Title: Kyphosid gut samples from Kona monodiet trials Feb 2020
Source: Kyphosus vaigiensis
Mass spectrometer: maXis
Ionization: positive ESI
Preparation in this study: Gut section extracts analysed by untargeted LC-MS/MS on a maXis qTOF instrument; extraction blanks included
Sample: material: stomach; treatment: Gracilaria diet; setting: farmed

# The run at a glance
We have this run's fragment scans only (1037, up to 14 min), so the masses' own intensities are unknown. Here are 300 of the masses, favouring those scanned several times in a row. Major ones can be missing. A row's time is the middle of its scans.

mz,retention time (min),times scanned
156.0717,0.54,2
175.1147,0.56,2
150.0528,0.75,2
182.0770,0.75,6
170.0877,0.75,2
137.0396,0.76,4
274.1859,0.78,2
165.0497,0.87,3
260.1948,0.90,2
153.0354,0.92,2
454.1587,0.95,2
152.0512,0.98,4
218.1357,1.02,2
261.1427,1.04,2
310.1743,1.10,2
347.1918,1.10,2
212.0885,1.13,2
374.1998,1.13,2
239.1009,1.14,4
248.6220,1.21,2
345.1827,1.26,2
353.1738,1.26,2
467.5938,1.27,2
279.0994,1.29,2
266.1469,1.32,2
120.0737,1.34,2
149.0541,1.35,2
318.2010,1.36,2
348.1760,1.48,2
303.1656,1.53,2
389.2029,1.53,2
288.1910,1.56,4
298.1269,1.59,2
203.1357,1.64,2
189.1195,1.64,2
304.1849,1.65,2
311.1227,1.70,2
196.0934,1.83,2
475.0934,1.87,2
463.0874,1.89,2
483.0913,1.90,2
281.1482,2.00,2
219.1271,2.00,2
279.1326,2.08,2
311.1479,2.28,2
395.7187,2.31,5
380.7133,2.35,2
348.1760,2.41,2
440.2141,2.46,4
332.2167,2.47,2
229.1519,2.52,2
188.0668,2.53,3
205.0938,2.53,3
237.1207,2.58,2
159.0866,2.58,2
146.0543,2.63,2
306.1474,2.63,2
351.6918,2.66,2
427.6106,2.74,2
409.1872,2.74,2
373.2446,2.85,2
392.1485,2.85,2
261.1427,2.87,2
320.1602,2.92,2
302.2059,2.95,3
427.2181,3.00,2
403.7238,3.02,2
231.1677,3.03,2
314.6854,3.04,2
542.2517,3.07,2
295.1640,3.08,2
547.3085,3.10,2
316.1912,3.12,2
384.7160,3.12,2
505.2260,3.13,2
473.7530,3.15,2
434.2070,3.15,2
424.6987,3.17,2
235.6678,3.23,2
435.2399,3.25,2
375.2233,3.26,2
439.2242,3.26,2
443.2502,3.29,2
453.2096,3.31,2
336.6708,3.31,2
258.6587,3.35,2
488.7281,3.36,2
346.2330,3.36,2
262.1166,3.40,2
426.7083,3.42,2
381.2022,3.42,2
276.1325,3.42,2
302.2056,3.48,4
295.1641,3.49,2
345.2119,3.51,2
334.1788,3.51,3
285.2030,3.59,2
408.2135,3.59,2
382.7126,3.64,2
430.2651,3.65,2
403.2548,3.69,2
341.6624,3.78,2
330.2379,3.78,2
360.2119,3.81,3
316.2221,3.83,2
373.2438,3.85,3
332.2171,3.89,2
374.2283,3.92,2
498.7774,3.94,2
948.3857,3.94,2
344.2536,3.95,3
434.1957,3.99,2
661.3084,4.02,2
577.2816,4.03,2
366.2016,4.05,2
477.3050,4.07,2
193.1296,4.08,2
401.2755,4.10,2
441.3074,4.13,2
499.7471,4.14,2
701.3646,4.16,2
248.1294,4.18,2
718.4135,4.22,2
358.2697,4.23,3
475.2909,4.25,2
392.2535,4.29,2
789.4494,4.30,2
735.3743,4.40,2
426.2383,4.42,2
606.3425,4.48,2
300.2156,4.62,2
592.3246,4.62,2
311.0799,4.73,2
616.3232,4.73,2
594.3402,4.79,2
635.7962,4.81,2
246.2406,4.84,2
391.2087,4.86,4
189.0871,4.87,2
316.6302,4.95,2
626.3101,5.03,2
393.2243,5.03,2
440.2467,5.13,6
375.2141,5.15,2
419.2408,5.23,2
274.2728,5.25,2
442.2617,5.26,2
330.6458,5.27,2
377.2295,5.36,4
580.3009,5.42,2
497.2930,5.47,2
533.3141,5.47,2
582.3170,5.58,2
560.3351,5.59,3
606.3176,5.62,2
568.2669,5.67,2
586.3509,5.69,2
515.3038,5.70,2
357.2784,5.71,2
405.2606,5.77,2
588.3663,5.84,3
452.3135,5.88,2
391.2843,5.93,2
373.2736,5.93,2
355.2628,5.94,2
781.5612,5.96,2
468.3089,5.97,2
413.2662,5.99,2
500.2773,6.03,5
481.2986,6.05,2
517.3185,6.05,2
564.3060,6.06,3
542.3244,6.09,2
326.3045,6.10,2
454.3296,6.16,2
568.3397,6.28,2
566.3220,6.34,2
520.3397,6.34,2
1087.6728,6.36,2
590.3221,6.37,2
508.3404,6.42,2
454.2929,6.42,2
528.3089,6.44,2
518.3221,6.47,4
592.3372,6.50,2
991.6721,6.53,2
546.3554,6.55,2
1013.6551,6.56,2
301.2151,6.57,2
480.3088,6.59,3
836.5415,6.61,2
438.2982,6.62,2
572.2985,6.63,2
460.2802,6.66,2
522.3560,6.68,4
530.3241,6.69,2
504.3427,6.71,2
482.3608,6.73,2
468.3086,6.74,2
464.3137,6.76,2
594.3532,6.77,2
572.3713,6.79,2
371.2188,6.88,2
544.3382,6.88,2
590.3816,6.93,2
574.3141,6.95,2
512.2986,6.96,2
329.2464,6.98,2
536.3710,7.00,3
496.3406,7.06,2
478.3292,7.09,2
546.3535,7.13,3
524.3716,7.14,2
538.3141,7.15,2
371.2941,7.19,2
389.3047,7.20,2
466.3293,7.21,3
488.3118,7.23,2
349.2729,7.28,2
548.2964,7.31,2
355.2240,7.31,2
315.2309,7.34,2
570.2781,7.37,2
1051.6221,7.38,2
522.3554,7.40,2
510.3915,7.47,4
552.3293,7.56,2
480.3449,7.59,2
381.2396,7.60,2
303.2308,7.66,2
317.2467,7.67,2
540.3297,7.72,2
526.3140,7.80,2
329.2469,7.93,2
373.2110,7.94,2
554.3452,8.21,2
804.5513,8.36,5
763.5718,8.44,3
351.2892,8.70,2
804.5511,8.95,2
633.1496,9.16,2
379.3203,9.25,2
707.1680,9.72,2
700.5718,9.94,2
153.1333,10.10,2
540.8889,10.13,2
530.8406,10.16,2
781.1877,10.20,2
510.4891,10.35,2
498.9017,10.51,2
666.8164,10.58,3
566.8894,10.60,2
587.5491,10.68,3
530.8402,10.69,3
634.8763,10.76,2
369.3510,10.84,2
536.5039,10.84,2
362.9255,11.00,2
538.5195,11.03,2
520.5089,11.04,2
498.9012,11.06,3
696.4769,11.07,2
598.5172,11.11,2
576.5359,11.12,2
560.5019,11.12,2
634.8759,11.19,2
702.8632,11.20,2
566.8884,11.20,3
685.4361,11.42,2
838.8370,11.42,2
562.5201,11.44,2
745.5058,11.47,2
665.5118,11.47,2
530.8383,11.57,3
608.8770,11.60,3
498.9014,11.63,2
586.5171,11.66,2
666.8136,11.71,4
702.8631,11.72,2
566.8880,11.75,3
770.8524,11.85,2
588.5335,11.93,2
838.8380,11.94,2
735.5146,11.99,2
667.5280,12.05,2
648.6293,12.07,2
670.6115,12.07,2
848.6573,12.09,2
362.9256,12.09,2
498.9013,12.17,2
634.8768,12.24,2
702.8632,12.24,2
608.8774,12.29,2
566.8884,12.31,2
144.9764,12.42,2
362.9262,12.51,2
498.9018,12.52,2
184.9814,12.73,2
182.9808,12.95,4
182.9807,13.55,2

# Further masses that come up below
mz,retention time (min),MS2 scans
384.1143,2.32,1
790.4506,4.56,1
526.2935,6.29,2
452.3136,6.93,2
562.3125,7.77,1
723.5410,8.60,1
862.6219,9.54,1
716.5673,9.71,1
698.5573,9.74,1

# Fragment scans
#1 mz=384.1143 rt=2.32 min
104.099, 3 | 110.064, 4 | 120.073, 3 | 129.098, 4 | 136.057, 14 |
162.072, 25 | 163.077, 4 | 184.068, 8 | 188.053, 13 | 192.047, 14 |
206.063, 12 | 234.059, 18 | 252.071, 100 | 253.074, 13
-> [M+H]+ of S-N6-succinyladenosine (C14H17N5O8); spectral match. O=C(O)CC(Nc1ncnc2c1ncn2C1OC(CO)C(O)C1O)C(=O)O. (Nucleosides, nucleotides, and analogues > Purine nucleosides).
Peaks:
188.053 C5H8N4O4+•
234.059 C8H12NO7+ (loss of C6H6N4O)
252.071 C9H10N5O4+ (*n1cnc2c(NC(CC(=O)O)C(=O)O)ncnc21)

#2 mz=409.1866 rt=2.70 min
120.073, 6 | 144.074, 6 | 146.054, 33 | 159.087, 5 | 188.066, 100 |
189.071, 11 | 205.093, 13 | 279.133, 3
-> [2M+H]+ of C11H12N2O2; best candidate, uncertain: Tryptophan, NC(Cc1c[nH]c2ccccc12)C(=O)O. Another ion of the same compound would help confirm this.
Peaks:
159.087 C5H11N4O2+
188.066 C6H10N3O4+

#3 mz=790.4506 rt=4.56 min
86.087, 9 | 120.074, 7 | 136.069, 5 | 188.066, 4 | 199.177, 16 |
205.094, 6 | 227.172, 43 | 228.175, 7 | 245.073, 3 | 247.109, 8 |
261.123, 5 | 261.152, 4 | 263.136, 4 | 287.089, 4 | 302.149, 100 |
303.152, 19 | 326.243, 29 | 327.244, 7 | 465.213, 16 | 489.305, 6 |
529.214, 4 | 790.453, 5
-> [M+H]+ of C42H59N7O8; a weak lead is CCC(C)C(NC(=O)C(N)CC(C)C)C(=O)NC(C(=O)NC(Cc1ccc(O)cc1)C(=O)N1CCCC1C(=O)NC(Cc1c[nH]c2ccccc12)C(=O)O)C(C)C or something close to it. Class: Polypeptides.
Candidates for C42H59N7O8 [M+H]+, with the chance of each:
CCC(C)C(NC(=O)C(N)CC(C)C)C(=O)NC(C(=O)NC(Cc1ccc(O)cc1)C(=O)N1CCCC1C(=O)NC(Cc1c[nH]c2ccccc12)C(=O)O)C(C)C 0.31
none of these 0.69
Peaks:
302.149 C16H20N3O3+
326.243 C17H32N3O3+
489.305 C26H41N4O5+
790.453 C42H60N7O8+ (precursor)

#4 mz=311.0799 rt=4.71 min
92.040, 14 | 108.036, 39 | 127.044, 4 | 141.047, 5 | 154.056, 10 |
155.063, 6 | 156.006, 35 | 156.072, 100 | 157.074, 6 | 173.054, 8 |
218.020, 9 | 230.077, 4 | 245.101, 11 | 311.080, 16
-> Likely Sulfadimethoxine, COc1cc(NS(=O)(=O)c2ccc(N)cc2)nc(OC)n1 or a close isomer (C12H14N4O4S, [M+H]+).
Candidates for C12H14N4O4S [M+H]+, with the chance of each:
Sulfadimethoxine, COc1cc(NS(=O)(=O)c2ccc(N)cc2)nc(OC)n1 0.24
Sulfadoxine, COc1ncnc(NS(=O)(=O)c2ccc(N)cc2)c1OC 0.11
sulphamoprine, COc1cc(OC)nc(NS(=O)(=O)c2ccc(N)cc2)n1 0.03
none of these 0.62
Peaks:
141.047 C6H9N2S+ (loss of C6H6N2O4)
155.063 C7H11N2S+ (loss of C5H4N2O4)
245.101 C12H13N4O2+ (loss of H2O2S)
311.080 C12H15N4O4S+ (precursor)

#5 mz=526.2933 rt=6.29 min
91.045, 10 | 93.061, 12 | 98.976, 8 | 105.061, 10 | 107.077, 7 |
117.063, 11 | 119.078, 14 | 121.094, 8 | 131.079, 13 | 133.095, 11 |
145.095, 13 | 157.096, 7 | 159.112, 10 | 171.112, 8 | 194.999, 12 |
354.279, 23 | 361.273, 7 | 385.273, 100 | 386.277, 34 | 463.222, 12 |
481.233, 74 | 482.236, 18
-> [M+H]+ of LPE 22:6, C27H44NO7P (rule-based lipid annotation). Double-bond position and branching are not determined.
Peaks:
463.222 C25H36O6P+
481.233 C25H38O7P+ (loss of C2H7N)

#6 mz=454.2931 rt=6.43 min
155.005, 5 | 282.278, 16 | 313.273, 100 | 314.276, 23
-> [M+H]+ of LPE 16:0, C21H44NO7P (rule-based lipid annotation). Branching and the place of the chain on the backbone are not determined.
Peaks:
282.278 C18H36NO+ (loss of C3H9O6P)
313.273 C19H37O3+ (loss of C2H8NO4P)

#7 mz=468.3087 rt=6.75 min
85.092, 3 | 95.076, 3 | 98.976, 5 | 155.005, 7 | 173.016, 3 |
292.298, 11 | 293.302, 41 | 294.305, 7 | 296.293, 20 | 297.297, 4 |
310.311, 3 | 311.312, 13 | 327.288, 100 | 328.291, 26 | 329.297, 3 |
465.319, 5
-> LPE 17:0, C22H46NO7P, [M+H]+; lysophosphatidylethanolamine by its class-specific fragments. The spectrum gives chain length, not branching or attachment site.
Peaks:
292.298 C20H38N+
296.293 C19H38NO+ (loss of C3H9O6P)
327.288 C20H39O3+ (loss of C2H8NO4P)

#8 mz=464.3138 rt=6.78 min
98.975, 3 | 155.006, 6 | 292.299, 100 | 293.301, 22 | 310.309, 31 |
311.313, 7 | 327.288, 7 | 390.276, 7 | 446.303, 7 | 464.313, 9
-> C23H46NO6P, seen as [M+H]+: LPE O-18:2. Compound class: ether lysophosphatidylethanolamine.
Peaks:
292.299 C20H38N+ (loss of C3H9O6P)
310.309 C20H40NO+ (loss of C3H7O5P)
464.313 C23H47NO6P+ (precursor)

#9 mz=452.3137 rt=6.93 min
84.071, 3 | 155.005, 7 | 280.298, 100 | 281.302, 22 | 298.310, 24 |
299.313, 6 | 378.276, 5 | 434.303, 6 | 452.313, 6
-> A weak lead: LPE O-17:1, C22H46NO6P, [M+H]+. This scan alone may not settle the call.
Peaks:
280.298 C19H38N+ (loss of C3H9O6P)
298.310 C19H40NO+ (loss of C3H7O5P)
452.313 C22H47NO6P+ (precursor)

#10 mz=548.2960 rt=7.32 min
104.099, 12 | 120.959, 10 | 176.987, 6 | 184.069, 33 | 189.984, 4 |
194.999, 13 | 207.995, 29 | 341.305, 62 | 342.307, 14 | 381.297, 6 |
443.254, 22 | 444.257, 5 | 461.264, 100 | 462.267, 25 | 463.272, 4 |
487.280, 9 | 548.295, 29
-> A weak lead: LPS 18:0, C24H48NO9P, [M+Na]+.

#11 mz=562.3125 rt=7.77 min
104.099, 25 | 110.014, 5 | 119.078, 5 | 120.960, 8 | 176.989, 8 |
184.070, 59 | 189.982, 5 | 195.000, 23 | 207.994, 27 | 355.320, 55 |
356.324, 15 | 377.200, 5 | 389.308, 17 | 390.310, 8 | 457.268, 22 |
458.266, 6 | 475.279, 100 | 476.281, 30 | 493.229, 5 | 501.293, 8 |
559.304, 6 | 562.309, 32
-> Likely the lipid LPS 19:0 (C25H50NO9P, [M+Na]+). Another ion of the same compound would help confirm this.
Peaks:
355.320 C22H43O3+
457.268 C24H42O6P+
475.279 C24H44O7P+
501.293 C24H47NaO7P+ (loss of CH3NO2)
562.309 C25H50NNaO9P+ (precursor)

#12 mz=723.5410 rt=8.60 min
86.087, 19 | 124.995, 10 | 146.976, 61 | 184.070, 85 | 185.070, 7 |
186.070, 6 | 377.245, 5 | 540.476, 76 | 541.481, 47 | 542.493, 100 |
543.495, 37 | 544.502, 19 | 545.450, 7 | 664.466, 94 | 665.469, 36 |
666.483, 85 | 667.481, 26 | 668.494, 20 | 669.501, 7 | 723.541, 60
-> Likely the lipid SM 34:2;O2 (C39H77N2O6P, [M+Na]+).

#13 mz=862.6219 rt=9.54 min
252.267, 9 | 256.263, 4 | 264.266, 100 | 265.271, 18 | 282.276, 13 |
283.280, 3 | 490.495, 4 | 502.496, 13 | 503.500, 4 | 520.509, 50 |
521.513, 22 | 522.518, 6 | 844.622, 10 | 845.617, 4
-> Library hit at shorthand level: Hex2Cer 18:1;O2/16:0 | C46H87NO13 | [M+H]+. Double-bond positions are not determined. Compound class: dihexosylceramide.
Peaks:
252.267 C17H34N+
256.263 C16H34NO+
264.266 C18H34N+
502.496 C34H64NO+

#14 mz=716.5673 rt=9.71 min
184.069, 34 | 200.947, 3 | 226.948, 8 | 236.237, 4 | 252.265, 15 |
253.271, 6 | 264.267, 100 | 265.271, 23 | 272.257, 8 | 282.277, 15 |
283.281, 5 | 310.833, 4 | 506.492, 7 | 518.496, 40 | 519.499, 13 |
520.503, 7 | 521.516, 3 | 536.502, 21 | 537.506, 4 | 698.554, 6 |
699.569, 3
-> A weak lead: HexCer 34:1;O3, C40H77NO9, [M+H]+. This scan alone may not settle the call.
Peaks:
264.267 C18H34N+
272.257 C16H34NO2+
282.277 C18H36NO+
536.502 C34H66NO3+ (loss of C6H12O6)
698.554 C40H76NO8+ (loss of H2O)

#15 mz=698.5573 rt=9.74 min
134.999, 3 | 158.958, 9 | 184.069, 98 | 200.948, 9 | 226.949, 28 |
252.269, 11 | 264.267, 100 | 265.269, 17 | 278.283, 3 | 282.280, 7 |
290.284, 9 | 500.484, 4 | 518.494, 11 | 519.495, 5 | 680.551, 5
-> Comes out with scan 14, and the two masses fit one molecule, C40H77NO9, as [M+H]+ there and [M+H-H2O]+ here. From this scan alone: HexCer 18:1;O2/16:1, C40H75NO8, [M+H]+; hexosylceramide by its class-specific fragments.
Peaks:
264.267 C18H34N+

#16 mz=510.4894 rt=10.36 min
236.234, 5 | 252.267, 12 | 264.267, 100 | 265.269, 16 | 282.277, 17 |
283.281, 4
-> Level 3: Cer 18:1;O2/14:0 | C32H63NO3 | [M+H]+.
Peaks:
252.267 C17H34N+
264.267 C18H34N+
282.277 C18H36NO+

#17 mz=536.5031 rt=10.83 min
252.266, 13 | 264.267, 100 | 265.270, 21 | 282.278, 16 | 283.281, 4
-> [M+H]+ of Cer 18:1;O2/16:1, C34H65NO3 (rule-based lipid annotation). Double-bond positions are not determined.
Peaks:
252.266 C17H34N+
264.267 C18H34N+
282.278 C18H36NO+

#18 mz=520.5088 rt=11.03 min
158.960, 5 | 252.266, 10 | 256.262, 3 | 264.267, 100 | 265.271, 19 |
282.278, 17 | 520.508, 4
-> [M+H-H2O]+ of Cer 18:1;O2/16:0, C34H67NO3 (rule-based lipid annotation). Double-bond positions are not determined.
Peaks:
264.267 C18H34N+
282.278 C18H36NO+
520.508 C34H66NO2+ (precursor)

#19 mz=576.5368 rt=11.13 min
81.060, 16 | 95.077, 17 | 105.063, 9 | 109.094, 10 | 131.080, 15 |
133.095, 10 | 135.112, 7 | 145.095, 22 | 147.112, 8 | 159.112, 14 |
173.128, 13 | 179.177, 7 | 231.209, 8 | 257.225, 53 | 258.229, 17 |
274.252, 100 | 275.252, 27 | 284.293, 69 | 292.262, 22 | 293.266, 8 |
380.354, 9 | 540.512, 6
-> A weak lead: Cer 37:3;O2, C37H69NO3, [M+H]+.
Peaks:
231.209 C17H27+
257.225 C19H29+
274.252 C19H32N+
284.293 C18H38NO+
292.262 C19H34NO+
540.512 C37H66NO+ (loss of 2 H2O)

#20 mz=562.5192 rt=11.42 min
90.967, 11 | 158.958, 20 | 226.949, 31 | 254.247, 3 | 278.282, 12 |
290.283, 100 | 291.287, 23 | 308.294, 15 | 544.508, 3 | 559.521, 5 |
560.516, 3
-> A weak lead: Cer 36:3;O2, C36H67NO3, [M+H]+.
Peaks:
278.282 C19H36N+
290.283 C20H36N+

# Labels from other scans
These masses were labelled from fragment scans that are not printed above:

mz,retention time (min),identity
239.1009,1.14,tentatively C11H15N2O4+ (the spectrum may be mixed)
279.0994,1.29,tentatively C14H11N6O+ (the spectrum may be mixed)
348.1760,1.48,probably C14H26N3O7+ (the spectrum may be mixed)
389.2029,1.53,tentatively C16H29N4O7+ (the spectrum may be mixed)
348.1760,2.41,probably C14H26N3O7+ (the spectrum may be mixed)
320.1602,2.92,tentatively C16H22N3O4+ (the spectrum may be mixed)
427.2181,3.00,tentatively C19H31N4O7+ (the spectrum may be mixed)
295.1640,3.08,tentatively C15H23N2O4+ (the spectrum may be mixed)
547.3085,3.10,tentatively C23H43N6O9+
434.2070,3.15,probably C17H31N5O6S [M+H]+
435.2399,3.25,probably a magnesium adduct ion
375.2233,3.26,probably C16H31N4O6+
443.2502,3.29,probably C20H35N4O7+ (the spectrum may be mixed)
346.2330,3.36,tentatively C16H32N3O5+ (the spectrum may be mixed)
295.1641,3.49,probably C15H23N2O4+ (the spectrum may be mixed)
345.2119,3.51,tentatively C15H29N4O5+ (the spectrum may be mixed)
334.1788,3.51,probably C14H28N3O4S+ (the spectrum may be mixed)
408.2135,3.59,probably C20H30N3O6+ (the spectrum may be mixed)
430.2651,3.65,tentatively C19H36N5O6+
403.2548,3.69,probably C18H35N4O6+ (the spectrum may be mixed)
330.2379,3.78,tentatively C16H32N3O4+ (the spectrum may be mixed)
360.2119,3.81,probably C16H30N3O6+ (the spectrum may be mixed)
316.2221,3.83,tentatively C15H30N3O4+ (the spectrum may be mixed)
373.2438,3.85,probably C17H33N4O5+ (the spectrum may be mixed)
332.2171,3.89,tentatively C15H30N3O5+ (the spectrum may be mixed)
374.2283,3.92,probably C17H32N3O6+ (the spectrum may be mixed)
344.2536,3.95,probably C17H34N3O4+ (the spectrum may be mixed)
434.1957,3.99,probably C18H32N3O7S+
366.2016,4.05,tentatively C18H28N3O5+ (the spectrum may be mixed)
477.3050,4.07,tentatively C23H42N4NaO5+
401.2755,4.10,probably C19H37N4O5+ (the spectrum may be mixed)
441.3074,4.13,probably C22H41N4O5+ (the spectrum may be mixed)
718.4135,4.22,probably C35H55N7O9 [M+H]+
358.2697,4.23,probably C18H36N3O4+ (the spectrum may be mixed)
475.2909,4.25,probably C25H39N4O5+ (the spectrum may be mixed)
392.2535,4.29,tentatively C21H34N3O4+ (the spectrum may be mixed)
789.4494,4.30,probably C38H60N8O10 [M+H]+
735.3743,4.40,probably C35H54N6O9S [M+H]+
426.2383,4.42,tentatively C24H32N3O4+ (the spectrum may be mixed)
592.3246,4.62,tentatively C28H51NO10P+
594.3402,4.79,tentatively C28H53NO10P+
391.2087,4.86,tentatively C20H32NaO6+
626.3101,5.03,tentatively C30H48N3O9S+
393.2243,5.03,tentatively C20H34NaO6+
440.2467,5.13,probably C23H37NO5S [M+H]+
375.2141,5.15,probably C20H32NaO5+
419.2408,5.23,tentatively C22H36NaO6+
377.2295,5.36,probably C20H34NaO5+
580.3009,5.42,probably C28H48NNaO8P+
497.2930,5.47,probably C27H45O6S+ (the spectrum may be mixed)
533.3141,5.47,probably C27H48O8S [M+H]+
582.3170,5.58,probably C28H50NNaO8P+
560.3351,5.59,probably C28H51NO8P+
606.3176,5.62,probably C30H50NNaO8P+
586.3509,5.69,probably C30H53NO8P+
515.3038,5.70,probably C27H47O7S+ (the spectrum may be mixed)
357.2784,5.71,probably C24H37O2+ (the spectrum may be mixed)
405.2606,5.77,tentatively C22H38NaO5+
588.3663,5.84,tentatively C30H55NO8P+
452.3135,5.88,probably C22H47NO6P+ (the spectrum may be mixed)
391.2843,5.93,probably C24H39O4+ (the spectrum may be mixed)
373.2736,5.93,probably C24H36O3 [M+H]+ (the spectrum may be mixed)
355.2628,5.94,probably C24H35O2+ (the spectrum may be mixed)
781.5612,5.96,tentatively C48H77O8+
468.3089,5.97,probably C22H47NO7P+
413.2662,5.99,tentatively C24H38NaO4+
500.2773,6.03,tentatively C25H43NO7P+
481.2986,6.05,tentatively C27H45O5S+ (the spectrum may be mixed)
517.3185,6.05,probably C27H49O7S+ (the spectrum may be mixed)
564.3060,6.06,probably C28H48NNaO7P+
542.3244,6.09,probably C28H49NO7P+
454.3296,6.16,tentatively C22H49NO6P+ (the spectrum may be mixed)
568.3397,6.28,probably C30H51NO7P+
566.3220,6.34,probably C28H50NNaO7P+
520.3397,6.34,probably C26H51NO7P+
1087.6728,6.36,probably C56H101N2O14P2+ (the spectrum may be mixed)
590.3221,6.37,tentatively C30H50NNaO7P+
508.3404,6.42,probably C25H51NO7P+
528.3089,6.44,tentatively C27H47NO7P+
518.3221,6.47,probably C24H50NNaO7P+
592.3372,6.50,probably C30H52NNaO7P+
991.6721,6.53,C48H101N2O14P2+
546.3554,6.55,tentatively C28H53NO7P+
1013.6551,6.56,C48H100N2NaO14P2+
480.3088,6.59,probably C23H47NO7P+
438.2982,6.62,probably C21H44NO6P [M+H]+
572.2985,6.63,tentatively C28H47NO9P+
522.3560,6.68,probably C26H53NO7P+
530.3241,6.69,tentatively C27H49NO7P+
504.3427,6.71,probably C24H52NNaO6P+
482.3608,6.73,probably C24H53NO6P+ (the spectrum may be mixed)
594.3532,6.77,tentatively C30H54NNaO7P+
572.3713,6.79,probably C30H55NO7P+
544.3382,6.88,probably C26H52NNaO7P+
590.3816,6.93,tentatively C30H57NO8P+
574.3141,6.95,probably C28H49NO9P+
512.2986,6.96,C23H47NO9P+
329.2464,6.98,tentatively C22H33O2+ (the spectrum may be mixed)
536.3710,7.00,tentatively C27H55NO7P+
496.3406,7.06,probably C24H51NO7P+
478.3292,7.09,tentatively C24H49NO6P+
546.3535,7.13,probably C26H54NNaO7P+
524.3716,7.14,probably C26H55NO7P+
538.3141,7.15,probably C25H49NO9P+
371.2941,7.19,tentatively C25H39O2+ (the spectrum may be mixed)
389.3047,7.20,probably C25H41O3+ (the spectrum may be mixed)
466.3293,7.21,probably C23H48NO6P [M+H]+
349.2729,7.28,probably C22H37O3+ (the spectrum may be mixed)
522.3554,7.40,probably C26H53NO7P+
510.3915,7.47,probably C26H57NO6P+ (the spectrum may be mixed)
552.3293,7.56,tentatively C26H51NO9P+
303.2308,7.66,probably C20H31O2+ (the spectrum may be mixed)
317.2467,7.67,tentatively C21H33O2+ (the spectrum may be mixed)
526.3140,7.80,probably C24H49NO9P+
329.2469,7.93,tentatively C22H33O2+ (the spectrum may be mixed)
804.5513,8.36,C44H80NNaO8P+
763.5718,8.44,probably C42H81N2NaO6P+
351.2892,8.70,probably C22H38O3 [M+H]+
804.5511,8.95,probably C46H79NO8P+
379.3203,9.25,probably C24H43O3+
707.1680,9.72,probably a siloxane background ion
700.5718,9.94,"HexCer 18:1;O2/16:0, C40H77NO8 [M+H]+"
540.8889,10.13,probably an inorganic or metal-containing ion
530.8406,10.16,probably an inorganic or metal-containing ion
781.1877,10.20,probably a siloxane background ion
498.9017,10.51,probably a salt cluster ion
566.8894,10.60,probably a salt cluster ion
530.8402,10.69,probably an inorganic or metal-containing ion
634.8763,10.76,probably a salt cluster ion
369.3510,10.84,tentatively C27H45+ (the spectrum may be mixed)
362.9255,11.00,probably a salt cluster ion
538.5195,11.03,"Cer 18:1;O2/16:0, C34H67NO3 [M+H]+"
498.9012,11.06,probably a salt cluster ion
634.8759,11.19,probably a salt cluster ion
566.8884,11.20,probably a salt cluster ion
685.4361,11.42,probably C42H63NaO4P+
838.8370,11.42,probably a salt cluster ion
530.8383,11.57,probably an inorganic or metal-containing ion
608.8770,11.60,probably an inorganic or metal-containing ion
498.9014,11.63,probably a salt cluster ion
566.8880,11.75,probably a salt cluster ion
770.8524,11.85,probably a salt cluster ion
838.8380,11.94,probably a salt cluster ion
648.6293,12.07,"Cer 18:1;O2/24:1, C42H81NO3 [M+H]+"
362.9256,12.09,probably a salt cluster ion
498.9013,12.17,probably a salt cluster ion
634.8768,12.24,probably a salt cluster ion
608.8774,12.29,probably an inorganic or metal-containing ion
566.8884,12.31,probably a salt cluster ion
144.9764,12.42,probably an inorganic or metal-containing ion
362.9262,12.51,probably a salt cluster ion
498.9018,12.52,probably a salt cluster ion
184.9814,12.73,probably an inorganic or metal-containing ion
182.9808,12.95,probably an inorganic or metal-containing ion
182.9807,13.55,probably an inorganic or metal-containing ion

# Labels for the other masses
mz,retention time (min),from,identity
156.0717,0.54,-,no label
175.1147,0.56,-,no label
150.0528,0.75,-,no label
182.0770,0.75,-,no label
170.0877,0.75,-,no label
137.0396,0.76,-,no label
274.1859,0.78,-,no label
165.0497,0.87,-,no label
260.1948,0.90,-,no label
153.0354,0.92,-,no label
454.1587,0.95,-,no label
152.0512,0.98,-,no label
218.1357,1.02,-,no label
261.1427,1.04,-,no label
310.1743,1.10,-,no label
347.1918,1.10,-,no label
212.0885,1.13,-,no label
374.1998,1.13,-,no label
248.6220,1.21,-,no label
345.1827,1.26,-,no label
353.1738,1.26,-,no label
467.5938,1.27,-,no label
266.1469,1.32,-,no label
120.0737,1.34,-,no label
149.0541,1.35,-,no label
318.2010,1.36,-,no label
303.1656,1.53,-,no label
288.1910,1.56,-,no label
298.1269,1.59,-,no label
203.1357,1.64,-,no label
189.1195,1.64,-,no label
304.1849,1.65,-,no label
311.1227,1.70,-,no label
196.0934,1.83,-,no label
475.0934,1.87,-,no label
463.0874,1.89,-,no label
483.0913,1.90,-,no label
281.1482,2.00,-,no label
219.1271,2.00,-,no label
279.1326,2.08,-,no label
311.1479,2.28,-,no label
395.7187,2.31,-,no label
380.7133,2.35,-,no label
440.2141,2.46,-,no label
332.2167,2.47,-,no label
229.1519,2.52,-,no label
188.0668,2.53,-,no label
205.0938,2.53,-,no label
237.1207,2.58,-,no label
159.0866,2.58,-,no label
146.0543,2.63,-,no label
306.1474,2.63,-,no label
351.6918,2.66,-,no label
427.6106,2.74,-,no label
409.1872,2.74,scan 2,"tentatively Tryptophan, C11H12N2O2 [2M+H]+"
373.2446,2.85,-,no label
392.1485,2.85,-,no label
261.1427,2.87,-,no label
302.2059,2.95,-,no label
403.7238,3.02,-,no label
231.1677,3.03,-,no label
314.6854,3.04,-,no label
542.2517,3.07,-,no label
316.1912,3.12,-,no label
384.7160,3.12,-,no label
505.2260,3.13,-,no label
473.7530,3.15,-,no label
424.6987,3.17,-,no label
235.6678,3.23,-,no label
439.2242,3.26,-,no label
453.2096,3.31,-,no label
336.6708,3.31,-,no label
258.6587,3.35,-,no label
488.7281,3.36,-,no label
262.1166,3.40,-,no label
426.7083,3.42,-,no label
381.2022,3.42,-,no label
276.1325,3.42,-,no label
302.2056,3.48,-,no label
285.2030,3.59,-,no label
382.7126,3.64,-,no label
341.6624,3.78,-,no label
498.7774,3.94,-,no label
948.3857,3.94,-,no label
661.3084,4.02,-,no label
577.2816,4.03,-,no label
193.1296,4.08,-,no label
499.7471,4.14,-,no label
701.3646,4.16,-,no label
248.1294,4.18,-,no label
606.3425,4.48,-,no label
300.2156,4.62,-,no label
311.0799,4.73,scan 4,"likely Sulfadimethoxine or an isomer, C12H14N4O4S [M+H]+, often an added standard"
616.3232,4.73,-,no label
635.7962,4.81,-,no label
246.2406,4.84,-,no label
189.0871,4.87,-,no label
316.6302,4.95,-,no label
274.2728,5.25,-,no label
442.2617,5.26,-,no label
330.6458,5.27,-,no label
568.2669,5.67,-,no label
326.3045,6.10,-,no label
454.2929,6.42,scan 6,"LPE 16:0, C21H44NO7P [M+H]+"
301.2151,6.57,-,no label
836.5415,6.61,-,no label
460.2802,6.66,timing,probably [M+Na]+ of the molecule that gives 438.2982 (C21H44NO6P)
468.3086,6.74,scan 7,"LPE 17:0, C22H46NO7P [M+H]+"
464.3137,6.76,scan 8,"putatively LPE O-18:2, C23H46NO6P [M+H]+"
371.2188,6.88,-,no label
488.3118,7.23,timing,probably [M+Na]+ of the molecule that gives 466.3293 (C23H48NO6P)
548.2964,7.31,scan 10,"tentatively LPS 18:0, C24H48NO9P [M+Na]+"
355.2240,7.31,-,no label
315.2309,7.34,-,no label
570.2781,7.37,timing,probably [M+2Na-H]+ of the molecule that gives 548.2964 (tentatively LPS 18:0)
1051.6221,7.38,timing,probably [2M+H]+ of the molecule that gives 548.2964 (tentatively LPS 18:0)
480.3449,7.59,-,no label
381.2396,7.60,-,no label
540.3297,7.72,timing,probably [M+H]+ of the molecule that gives 562.3125 (likely LPS 19:0)
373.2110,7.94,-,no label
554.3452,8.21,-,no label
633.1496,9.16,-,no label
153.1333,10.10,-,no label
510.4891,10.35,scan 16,"Cer 18:1;O2/14:0, C32H63NO3 [M+H]+"
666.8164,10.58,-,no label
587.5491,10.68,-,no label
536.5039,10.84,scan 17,"Cer 18:1;O2/16:1, C34H65NO3 [M+H]+"
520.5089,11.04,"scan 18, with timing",probably [M+H-H2O]+ of the molecule that gives 538.5195 (Cer 18:1;O2/16:0)
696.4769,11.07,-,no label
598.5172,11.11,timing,probably [M+Na]+ of the molecule that gives 576.5359 (tentatively Cer 37:3;O2)
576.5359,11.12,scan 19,"tentatively Cer 37:3;O2, C37H69NO3 [M+H]+"
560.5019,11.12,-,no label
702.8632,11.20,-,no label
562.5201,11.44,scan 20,"tentatively Cer 36:3;O2, C36H67NO3 [M+H]+"
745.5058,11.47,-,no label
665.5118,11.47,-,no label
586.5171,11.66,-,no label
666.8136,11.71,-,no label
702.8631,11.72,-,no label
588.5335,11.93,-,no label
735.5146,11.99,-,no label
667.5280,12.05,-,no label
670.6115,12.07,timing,probably [M+Na]+ of the molecule that gives 648.6293 (Cer 18:1;O2/24:1)
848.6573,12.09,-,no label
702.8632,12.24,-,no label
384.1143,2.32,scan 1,"putatively S-N6-succinyladenosine, C14H17N5O8 [M+H]+"
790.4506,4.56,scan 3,"tentatively CCC(C)C(NC(=O)C(N)CC(C)C)C(=O)NC(C(=O)NC(Cc1ccc(O)cc1)C(=O)N1CCCC1C(=O)NC(Cc1c[nH]c2ccccc12)C(=O)O)C(C)C or an isomer, C42H59N7O8 [M+H]+"
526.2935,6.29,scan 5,"LPE 22:6, C27H44NO7P [M+H]+"
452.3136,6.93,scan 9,"tentatively LPE O-17:1, C22H46NO6P [M+H]+"
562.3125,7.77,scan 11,"likely LPS 19:0, C25H50NO9P [M+Na]+"
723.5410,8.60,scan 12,"likely SM 34:2;O2, C39H77N2O6P [M+Na]+"
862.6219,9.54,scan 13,"putatively Hex2Cer 18:1;O2/16:0, C46H87NO13 [M+H]+"
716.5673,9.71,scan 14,"tentatively HexCer 34:1;O3, C40H77NO9 [M+H]+"
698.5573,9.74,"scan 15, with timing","HexCer 18:1;O2/16:1, C40H75NO8 [M+H]+, though it may just be [M+H-H2O]+ of the molecule that gives 716.5673 (tentatively HexCer 34:1;O3)"

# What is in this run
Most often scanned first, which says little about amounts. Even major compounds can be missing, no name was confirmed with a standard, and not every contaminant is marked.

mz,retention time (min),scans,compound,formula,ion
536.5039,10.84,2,Cer 18:1;O2/16:1,C34H65NO3,[M+H]+
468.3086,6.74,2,LPE 17:0,C22H46NO7P,[M+H]+
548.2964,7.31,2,tentatively LPS 18:0,C24H48NO9P,[M+Na]+
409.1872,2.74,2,tentatively Tryptophan,C11H12N2O2,[2M+H]+
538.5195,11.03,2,Cer 18:1;O2/16:0,C34H67NO3,[M+H]+
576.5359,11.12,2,tentatively Cer 37:3;O2,C37H69NO3,[M+H]+
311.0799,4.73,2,"likely Sulfadimethoxine or an isomer, often an added standard",C12H14N4O4S,[M+H]+
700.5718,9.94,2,HexCer 18:1;O2/16:0,C40H77NO8,[M+H]+
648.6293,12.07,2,Cer 18:1;O2/24:1,C42H81NO3,[M+H]+
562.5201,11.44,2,tentatively Cer 36:3;O2,C36H67NO3,[M+H]+
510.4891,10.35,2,Cer 18:1;O2/14:0,C32H63NO3,[M+H]+
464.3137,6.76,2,putatively LPE O-18:2,C23H46NO6P,[M+H]+
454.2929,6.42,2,LPE 16:0,C21H44NO7P,[M+H]+
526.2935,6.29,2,LPE 22:6,C27H44NO7P,[M+H]+
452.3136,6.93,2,tentatively LPE O-17:1,C22H46NO6P,[M+H]+
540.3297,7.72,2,likely LPS 19:0,C25H50NO9P,probably [M+H]+
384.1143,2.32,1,putatively S-N6-succinyladenosine,C14H17N5O8,[M+H]+
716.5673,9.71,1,tentatively HexCer 34:1;O3,C40H77NO9,[M+H]+
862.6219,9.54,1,putatively Hex2Cer 18:1;O2/16:0,C46H87NO13,[M+H]+
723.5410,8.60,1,likely SM 34:2;O2,C39H77N2O6P,[M+Na]+
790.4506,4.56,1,tentatively CCC(C)C(NC(=O)C(N)CC(C)C)C(=O)NC(C(=O)NC(Cc1ccc(O)cc1)C(=O)N1CCCC1C(=O)NC(Cc1c[nH]c2ccccc12)C(=O)O)C(C)C or an isomer,C42H59N7O8,[M+H]+